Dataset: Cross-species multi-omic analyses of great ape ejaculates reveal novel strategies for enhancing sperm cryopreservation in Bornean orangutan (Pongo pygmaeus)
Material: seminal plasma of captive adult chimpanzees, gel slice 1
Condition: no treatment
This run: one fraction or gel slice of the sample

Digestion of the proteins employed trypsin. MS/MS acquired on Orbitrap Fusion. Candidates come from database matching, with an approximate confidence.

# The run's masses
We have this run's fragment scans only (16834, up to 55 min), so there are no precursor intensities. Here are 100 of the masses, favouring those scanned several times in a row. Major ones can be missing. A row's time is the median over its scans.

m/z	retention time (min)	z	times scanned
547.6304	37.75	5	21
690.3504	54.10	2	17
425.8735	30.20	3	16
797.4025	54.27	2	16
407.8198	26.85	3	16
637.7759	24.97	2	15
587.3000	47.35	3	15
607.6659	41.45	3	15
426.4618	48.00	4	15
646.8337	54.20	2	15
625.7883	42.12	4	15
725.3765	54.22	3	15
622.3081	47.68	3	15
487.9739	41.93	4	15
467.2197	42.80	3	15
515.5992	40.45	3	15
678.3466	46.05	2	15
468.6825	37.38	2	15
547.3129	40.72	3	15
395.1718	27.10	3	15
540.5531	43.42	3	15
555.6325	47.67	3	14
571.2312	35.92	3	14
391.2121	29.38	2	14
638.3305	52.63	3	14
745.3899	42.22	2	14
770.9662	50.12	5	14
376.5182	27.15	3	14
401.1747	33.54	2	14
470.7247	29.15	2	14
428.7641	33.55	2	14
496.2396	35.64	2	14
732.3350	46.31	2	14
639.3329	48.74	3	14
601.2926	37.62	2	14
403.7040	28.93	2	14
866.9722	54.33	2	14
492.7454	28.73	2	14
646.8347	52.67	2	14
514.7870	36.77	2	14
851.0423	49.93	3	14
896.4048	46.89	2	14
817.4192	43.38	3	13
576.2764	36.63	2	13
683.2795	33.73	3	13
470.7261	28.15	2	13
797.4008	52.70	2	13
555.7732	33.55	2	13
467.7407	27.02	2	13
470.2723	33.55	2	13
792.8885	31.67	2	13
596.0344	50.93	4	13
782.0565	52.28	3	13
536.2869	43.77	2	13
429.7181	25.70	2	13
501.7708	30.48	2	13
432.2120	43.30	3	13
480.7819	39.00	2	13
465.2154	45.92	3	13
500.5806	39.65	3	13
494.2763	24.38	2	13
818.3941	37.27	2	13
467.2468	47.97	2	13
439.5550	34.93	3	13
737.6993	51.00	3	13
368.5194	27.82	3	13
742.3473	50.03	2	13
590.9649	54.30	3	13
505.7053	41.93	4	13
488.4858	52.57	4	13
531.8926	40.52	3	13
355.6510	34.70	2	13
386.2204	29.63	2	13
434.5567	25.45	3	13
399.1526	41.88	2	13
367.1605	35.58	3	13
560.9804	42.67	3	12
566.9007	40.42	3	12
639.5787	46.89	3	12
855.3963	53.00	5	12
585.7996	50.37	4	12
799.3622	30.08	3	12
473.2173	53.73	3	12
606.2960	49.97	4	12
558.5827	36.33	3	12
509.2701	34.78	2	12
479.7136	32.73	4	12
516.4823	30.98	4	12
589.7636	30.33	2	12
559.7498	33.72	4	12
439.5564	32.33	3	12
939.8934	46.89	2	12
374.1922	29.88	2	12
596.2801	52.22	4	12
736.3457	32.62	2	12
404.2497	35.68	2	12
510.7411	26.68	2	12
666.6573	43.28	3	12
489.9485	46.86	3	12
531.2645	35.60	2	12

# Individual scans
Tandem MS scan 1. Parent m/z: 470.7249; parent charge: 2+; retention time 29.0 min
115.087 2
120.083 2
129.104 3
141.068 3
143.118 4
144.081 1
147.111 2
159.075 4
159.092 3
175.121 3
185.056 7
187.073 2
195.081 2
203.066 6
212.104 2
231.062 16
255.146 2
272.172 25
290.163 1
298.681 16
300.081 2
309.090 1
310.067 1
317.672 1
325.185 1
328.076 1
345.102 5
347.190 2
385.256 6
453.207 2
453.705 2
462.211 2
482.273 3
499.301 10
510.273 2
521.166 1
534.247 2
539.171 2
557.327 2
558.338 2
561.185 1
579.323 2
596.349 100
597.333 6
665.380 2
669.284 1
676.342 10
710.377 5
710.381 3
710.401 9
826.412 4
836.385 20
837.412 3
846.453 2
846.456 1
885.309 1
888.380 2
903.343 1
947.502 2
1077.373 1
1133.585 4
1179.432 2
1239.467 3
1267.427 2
Call: DDNPNLPR (99%)
Protein: Albumin (ALB, H2RBT1)
Interpreted peaks:
m/z 175.121: y_1
m/z 203.066: a_2
m/z 212.104: int(NP)
m/z 231.062: b_2
m/z 255.146: y_2-NH3
m/z 272.172: y_2
m/z 290.163: y_5-NH3++
m/z 298.681: y_5++
m/z 325.185: int(PNL)
m/z 328.076: b_3-NH3
m/z 345.102: b_3
m/z 347.190: y_6-NH3++
m/z 385.256: y_3
m/z 462.211: parent-NH3++
m/z 482.273: y_4-NH3
m/z 499.301: y_4
m/z 539.171: b_5-NH3
m/z 579.323: y_5-NH3
m/z 596.349: y_5
m/z 669.284: b_6
m/z 710.401: y_6

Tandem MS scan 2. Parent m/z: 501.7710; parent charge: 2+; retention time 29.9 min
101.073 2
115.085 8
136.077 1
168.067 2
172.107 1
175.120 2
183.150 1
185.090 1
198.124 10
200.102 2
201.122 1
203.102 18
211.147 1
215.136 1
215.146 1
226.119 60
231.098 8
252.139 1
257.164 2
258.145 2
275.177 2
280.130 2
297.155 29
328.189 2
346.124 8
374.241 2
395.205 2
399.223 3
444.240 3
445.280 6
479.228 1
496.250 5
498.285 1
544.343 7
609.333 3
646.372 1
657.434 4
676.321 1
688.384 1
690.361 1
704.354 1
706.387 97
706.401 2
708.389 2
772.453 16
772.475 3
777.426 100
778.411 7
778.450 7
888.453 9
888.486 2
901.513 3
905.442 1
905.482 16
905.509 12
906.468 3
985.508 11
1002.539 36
Call: TEDIVAVQK (90%)
Protein: Neprilysin (MME, K7CJF2)
Interpreted peaks:
m/z 203.102: a_2
m/z 231.098: b_2
m/z 258.145: y_2-NH3
m/z 346.124: b_3
m/z 374.241: y_3
m/z 445.280: y_4
m/z 544.343: y_5
m/z 657.434: y_6
m/z 772.453: y_7
m/z 901.513: y_8
Apparently also in the isolation window: PQAPITGYR (2+), giving y_1 175.120, b_2 226.119, b_3 297.155, y_3 395.205, y_4 496.250, y_5 609.333, y_6 706.387, y_7 777.426, y_8 905.482

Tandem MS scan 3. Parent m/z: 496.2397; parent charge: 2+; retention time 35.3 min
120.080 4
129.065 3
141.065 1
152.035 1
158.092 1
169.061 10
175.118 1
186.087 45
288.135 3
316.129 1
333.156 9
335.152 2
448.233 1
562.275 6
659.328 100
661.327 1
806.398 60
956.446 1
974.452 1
Call: GQFPNLC[Carbamidomethyl]R (99%)
Protein: Lactotransferrin (CK820_G0005229, A0A2J8PAE9)
Interpreted peaks:
m/z 120.080: imm. F
m/z 158.092: a_2
m/z 169.061: b_2-NH3
m/z 175.118: y_1
m/z 186.087: b_2
m/z 316.129: b_3-NH3
m/z 333.156: b_3
m/z 335.152: y_2
m/z 448.233: y_3
m/z 562.275: y_4
m/z 659.328: y_5
m/z 806.398: y_6

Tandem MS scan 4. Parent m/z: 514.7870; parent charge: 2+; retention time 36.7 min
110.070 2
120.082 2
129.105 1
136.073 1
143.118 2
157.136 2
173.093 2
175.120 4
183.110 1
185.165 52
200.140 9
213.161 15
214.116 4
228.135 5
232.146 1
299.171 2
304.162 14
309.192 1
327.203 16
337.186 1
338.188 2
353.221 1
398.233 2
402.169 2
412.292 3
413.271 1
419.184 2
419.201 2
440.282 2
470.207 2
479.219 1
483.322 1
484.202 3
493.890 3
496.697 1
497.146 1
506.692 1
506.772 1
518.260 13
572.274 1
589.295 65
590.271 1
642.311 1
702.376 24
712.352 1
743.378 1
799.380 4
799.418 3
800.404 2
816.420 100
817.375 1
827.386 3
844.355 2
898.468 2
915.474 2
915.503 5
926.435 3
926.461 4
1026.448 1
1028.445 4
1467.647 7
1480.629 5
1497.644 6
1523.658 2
Call: LVNIAVDER (99%)
Protein: Cartilage acidic protein 1 (CRTAC1, H2Q2D9)
Interpreted peaks:
m/z 175.120: y_1
m/z 185.165: a_2
m/z 200.140: int(NI-CO)
m/z 213.161: b_2
m/z 228.135: int(NI)
m/z 299.171: int(NIA)
m/z 304.162: y_2
m/z 309.192: b_3-H2O
m/z 327.203: b_3
m/z 402.169: y_3-NH3
m/z 412.292: a_4
m/z 419.184: y_3
m/z 440.282: b_4
m/z 518.260: y_4
m/z 572.274: y_5-NH3
m/z 589.295: y_5
m/z 702.376: y_6
m/z 799.380: y_7-NH3
m/z 816.420: y_7
m/z 898.468: y_8-NH3
m/z 915.503: y_8

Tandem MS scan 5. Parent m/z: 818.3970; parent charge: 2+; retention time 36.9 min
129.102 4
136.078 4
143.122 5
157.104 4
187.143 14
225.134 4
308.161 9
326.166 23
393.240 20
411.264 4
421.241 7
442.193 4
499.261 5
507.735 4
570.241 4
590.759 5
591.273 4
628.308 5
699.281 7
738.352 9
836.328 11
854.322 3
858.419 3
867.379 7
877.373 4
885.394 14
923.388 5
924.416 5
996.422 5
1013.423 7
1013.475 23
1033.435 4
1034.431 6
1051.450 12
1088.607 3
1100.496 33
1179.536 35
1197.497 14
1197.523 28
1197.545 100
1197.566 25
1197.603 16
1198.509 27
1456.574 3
Call: [Gln->pyro-Glu]-QITIPSQEQEHSQK (99%)
Protein: Semenogelin I isoform a preproprotein (SEMG1, A4K2P2)
Interpreted peaks:
m/z 129.102: y_1-H2O
m/z 308.161: b_3-H2O
m/z 326.166: b_3
m/z 421.241: b_4-H2O
m/z 442.193: int(PSQE)
m/z 499.261: y_4
m/z 590.759: y_10-NH3++
m/z 628.308: y_5
m/z 738.352: y_6-H2O
m/z 867.379: y_7-H2O
m/z 885.394: y_7
m/z 996.422: y_8-NH3
m/z 1013.475: y_8
m/z 1100.496: y_9
m/z 1179.536: y_10-H2O
m/z 1197.545: y_10

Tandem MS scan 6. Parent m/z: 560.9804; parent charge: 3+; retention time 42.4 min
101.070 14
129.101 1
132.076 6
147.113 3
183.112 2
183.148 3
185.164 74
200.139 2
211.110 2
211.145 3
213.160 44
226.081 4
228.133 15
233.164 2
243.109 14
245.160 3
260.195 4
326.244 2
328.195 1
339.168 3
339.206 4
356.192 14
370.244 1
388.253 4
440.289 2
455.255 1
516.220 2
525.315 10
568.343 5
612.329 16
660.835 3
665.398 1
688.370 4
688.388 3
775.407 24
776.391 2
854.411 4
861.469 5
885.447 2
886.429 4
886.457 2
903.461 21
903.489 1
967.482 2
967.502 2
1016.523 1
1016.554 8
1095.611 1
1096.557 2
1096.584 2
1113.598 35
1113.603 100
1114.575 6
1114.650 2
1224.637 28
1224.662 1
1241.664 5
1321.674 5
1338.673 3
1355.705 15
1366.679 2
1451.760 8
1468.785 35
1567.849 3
Call: LVLNQPLQSYHQLK (99%)
Protein: Protein-glutamine gamma-glutamyltransferase 4 (TGM4, Q3I1X6)
Interpreted peaks:
m/z 101.070: imm. Q
m/z 129.101: y_1-H2O
m/z 147.113: y_1
m/z 183.148: int(PL-CO)
m/z 185.164: a_2
m/z 200.139: int(LN-CO)
m/z 211.145: int(PL)
m/z 213.160: b_2
m/z 228.133: int(LN)
m/z 243.109: int(NQ)
m/z 260.195: y_2
m/z 326.244: b_3
m/z 356.192: int(LNQ)
m/z 370.244: y_3-H2O
m/z 388.253: y_3
m/z 440.289: b_4
m/z 516.220: int(QSYH)
m/z 525.315: y_4
m/z 568.343: b_5
m/z 612.329: y_10-H2O++
m/z 665.398: b_6
m/z 688.370: y_5
m/z 775.407: y_6
m/z 885.447: y_7-H2O
m/z 886.429: y_7-NH3
m/z 903.461: y_7
m/z 1016.554: y_8
m/z 1095.611: y_9-H2O
m/z 1096.584: y_9-NH3
m/z 1113.603: y_9
m/z 1224.637: y_10-NH3
m/z 1241.664: y_10
m/z 1338.673: y_11-NH3
m/z 1355.705: y_11
m/z 1451.760: y_12-NH3
m/z 1468.785: y_12
m/z 1567.849: y_13

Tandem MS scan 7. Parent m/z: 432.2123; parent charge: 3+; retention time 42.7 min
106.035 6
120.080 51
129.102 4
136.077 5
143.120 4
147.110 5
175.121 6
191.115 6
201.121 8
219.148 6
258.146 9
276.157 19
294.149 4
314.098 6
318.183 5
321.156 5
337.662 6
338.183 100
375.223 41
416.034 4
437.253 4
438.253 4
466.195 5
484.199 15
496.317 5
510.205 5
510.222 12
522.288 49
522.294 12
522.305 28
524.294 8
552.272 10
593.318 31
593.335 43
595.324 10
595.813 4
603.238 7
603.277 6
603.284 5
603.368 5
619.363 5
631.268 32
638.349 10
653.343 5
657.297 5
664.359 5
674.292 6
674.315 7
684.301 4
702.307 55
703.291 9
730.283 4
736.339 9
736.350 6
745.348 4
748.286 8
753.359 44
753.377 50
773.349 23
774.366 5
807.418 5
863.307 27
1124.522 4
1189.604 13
Call: AVMDDVAAFVEK (75%) / none of these (25%)
Interpreted peaks:
m/z 120.080: imm. F
m/z 129.102: y_1-H2O
m/z 143.120: a_2
m/z 147.110: y_1
m/z 258.146: y_2-H2O
m/z 276.157: y_2
m/z 318.183: int(AFV)
m/z 375.223: y_3
m/z 522.294: y_4
m/z 593.335: y_5
m/z 603.277: a_6
m/z 631.268: b_6
m/z 664.359: y_6
m/z 674.315: a_7
m/z 684.301: b_7-H2O
m/z 702.307: b_7
m/z 745.348: a_8
m/z 773.349: b_8
m/z 1124.522: y_10

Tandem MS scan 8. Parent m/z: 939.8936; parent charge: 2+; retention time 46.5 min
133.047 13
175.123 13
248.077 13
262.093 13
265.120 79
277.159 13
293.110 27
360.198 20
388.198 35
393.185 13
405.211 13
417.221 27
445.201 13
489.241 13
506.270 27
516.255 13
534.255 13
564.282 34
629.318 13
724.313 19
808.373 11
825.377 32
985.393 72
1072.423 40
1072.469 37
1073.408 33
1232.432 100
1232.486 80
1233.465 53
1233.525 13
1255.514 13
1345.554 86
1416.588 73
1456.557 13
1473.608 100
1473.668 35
Call: EYLGAIC[Carbamidomethyl]SC[Carbamidomethyl]TC[Carbamidomethyl]FGGQR (99%)
Protein: Fibronectin (FN1, A0A6D2WFV4)
Interpreted peaks:
m/z 265.120: a_2
m/z 293.110: b_2
m/z 360.198: y_3
m/z 405.211: int(YLGA)
m/z 417.221: y_4
m/z 445.201: b_4-H2O
m/z 516.255: b_5-H2O
m/z 534.255: b_5
m/z 564.282: y_5
m/z 629.318: b_6-H2O
m/z 724.313: y_6
m/z 825.377: y_7
m/z 985.393: y_8
m/z 1072.423: y_9
m/z 1345.554: y_11
m/z 1416.588: y_12
m/z 1456.557: y_13-NH3
m/z 1473.608: y_13

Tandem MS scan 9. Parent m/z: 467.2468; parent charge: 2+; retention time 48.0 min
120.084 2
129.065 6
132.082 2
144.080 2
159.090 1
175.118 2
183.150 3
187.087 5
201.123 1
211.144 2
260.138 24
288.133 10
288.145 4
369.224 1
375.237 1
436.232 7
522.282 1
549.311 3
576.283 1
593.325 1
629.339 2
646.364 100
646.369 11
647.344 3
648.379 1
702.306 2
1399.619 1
Call: TWPIFNR (95%)
Protein: MGAM isoform 4 (MGAM, A0A6D2X6L1)
Interpreted peaks:
m/z 120.084: imm. F
m/z 159.090: imm. W
m/z 175.118: y_1
m/z 260.138: a_2
m/z 288.133: b_2
m/z 436.232: y_3
m/z 549.311: y_4
m/z 629.339: y_5-NH3
m/z 646.369: y_5

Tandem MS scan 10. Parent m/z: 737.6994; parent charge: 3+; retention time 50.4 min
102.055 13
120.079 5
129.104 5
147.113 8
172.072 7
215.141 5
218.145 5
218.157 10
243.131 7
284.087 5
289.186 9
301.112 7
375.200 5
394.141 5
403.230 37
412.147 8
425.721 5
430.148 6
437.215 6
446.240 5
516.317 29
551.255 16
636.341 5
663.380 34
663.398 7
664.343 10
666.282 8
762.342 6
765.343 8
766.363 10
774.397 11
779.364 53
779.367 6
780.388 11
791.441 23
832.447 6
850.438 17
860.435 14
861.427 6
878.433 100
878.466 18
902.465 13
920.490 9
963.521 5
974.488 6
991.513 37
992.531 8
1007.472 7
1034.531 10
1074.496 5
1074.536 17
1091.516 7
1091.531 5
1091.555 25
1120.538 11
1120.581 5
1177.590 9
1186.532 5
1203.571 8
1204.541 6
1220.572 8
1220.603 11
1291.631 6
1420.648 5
Call: LGEHNIDVLEGNEQFINAAK (99%)
Protein: Trypsin (P00761, Sus scrofa), a common contaminant
Interpreted peaks:
m/z 102.055: imm. E
m/z 120.079: imm. F
m/z 129.104: y_1-H2O
m/z 147.113: y_1
m/z 172.072: int(GN)
m/z 289.186: y_3
m/z 301.112: int(EGN)
m/z 403.230: y_4
m/z 437.215: b_4
m/z 446.240: int(FINA)
m/z 516.317: y_5
m/z 551.255: b_5
m/z 663.380: y_6
m/z 664.343: b_6
m/z 762.342: b_7-NH3
m/z 766.363: b_14-NH3++
m/z 774.397: y_14++
m/z 779.367: b_7
m/z 791.441: y_7
m/z 850.438: a_8
m/z 860.435: b_8-H2O
m/z 861.427: b_8-NH3
m/z 878.433: b_8
m/z 902.465: y_8-H2O
m/z 920.490: y_8
m/z 963.521: a_9
m/z 974.488: b_9-NH3
m/z 991.513: b_9
m/z 1034.531: y_9
m/z 1074.536: y_10-NH3
m/z 1091.555: y_10
m/z 1120.581: b_10
m/z 1177.590: b_11
m/z 1203.571: y_11-NH3
m/z 1220.603: y_11
m/z 1291.631: b_12
m/z 1420.648: b_13

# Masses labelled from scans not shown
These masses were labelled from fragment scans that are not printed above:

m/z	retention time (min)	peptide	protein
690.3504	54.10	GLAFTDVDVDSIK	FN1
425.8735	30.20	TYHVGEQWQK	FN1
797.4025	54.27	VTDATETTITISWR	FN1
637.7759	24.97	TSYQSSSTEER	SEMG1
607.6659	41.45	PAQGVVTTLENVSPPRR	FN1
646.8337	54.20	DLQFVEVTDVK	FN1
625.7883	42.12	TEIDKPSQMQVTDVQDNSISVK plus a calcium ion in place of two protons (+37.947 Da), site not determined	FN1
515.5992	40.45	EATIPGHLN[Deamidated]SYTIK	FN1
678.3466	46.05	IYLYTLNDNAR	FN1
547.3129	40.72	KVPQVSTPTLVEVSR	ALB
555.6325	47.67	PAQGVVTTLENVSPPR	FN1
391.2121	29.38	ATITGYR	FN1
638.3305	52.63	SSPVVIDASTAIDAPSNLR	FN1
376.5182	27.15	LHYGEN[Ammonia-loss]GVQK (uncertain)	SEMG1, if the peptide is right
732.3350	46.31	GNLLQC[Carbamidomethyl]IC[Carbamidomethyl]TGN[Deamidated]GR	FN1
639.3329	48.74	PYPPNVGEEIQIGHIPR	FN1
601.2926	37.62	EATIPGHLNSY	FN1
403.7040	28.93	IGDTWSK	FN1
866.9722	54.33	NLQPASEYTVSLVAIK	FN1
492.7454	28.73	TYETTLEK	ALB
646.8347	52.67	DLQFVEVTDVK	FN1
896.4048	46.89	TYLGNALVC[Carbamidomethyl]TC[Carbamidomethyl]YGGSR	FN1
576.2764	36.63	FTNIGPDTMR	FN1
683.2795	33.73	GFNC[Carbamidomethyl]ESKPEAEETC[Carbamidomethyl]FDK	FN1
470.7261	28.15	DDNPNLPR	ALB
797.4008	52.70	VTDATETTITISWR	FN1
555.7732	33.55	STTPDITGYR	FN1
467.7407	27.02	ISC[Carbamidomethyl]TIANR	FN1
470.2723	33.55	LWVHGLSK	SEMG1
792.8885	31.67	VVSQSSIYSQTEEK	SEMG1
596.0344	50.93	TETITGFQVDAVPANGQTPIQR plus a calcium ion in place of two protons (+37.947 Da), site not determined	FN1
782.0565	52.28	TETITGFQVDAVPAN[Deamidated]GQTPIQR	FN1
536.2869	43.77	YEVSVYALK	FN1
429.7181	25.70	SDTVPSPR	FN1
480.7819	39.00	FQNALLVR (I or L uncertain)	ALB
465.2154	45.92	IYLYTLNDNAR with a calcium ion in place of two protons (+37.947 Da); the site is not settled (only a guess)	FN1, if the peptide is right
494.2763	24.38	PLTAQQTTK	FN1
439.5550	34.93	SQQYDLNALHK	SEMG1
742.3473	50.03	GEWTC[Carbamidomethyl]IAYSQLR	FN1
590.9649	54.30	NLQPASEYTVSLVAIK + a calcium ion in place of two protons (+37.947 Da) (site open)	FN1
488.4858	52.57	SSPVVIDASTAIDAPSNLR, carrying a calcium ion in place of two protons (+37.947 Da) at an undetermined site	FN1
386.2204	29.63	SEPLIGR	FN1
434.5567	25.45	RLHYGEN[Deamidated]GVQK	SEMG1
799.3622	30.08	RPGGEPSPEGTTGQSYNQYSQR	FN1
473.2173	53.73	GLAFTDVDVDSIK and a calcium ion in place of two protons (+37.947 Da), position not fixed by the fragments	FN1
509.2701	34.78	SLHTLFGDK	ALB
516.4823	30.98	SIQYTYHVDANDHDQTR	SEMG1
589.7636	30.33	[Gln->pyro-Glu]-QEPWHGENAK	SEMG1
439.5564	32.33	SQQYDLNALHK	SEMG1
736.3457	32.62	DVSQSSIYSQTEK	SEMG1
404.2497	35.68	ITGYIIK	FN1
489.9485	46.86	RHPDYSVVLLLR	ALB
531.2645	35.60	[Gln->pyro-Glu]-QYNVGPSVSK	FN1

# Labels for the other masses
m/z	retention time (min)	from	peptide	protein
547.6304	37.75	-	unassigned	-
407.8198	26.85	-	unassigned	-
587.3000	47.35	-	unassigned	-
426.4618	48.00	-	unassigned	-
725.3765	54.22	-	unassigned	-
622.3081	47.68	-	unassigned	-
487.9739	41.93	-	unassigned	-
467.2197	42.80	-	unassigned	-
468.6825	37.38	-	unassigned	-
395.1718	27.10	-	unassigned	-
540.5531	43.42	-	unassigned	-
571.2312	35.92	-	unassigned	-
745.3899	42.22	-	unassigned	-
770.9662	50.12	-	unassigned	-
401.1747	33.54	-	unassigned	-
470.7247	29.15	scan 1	DDNPNLPR	ALB
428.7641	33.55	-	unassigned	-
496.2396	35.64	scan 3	GQFPNLC[Carbamidomethyl]R	Lactotransferrin (A0A2J8PAE9)
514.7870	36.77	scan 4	LVNIAVDER	CRTAC1
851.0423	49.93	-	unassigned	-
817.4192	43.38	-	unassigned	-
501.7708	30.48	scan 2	TEDIVAVQK	MME
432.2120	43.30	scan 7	AVMDDVAAFVEK (uncertain)	-
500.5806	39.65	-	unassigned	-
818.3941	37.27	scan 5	[Gln->pyro-Glu]-QITIPSQEQEHSQK	SEMG1
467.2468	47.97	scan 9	TWPIFNR	MGAM
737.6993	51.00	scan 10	LGEHNIDVLEGNEQFINAAK	Trypsin (P00761) of Sus scrofa, a contaminant
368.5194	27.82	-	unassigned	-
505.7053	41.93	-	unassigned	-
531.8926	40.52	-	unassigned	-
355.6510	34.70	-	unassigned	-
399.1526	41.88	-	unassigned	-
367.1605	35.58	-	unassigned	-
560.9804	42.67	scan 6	LVLNQPLQSYHQLK	TGM4
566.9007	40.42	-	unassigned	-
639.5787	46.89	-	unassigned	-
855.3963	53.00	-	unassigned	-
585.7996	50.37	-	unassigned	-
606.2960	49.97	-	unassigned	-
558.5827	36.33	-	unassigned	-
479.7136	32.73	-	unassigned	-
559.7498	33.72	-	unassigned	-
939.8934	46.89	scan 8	EYLGAIC[Carbamidomethyl]SC[Carbamidomethyl]TC[Carbamidomethyl]FGGQR	FN1
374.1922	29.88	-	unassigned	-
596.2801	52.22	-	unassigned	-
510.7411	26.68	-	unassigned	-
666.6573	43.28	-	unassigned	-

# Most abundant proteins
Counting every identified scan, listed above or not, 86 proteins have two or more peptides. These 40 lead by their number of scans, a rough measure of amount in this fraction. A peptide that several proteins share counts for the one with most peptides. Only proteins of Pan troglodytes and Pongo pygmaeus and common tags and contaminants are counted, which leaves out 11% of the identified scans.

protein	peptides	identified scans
Fibronectin (FN1, A0A6D2WFV4)	165	2231
Semenogelin I isoform a preproprotein (SEMG1, A4K2P2)	60	1124
Albumin (ALB, H2RBT1)	55	609
Lactotransferrin (CK820_G0005229, A0A2J8PAE9)	44	250
Extracellular matrix protein 1 (CK820_G0046953, A0A2J8JJ71)	24	215
Cartilage acidic protein 1 (CRTAC1, H2Q2D9)	21	149
Protein-glutamine gamma-glutamyltransferase 4 (TGM4, Q3I1X6)	28	141
MGAM isoform 4 (MGAM, A0A6D2X6L1)	25	97
Clusterin (CLU, A0A6D2WXD2)	14	89
Alpha-2-macroglobulin (A2M, H2RC06)	26	87
Sulfhydryl oxidase (QSOX1, H2Q0P8)	20	76
Serotransferrin (TF, A5A6I6)	19	66
Angiotensin-converting enzyme (ACE, Q9GLN7)	17	65
hexokinase (HK1, H2Q206)	17	58
Trypsin (P00761, Sus scrofa), a common contaminant	6	58
Prosaposin (CK820_G0007920, A0A2J8NUP2)	10	47
Serpin family A member 3 (SERPINA3, H2Q8V6)	8	44
Aminopeptidase (ANPEP, H2QA26)	16	43
FCGBP isoform 1 (CK820_G0030441, A0A2J8QFN3)	11	38
SERPINA5 isoform 1 (SERPINA5, A0A6D2Y2U2)	10	38
Neprilysin (MME, K7CJF2)	18	36
Keratin, type II cytoskeletal 1 (KRT1, A5A6M6)	11	36
Heat shock protein HSP 90-alpha (HSP90AA1, A5A6K9)	12	33
Tripeptidyl-peptidase 1 (TPP1, Q5IS74)	9	31
Dipeptidyl peptidase 4 (DPP4, H2R124)	11	30
ADAM metallopeptidase domain 7 (ADAM7, A0A2I3TRM0)	11	29
Plasma protease C1 inhibitor (SERPING1, K7BH37)	7	29
Dipeptidase 3 (DPEP3, G2HFK4)	5	27
Galectin-3-binding protein (LGALS3BP, H2QE00)	8	26
LCP1 isoform 1 (LCP1, A0A6D2WV74)	7	22
Adhesion G-protein coupled receptor G2 (ADGRG2, K7DJU8)	7	21
AKAP4 isoform 1 (CK820_G0047716, A0A2J8JH75)	8	19
GAS6 isoform 1 (CK820_G0054992, A0A2J8IMD7)	7	17
acid phosphatase (CK820_G0029993, A0A2J8QIQ7)	5	17
Beta-hexosaminidase (HEXB, A0A2I3TDT0)	7	16
A1BG isoform 2 (CK820_G0046396, A0A2J8JM56)	7	15
Iduronate 2-sulfatase (IDS, K6ZGI9)	8	14
SERPINF2 isoform 2 (SERPINF2, A0A6D2WHS0)	7	12
Matrix-remodelling associated 5 (MXRA5, K7CYZ7)	6	11
Heat shock-related 70 kDa protein 2 (HSPA2, A0A2I3STG6)	5	11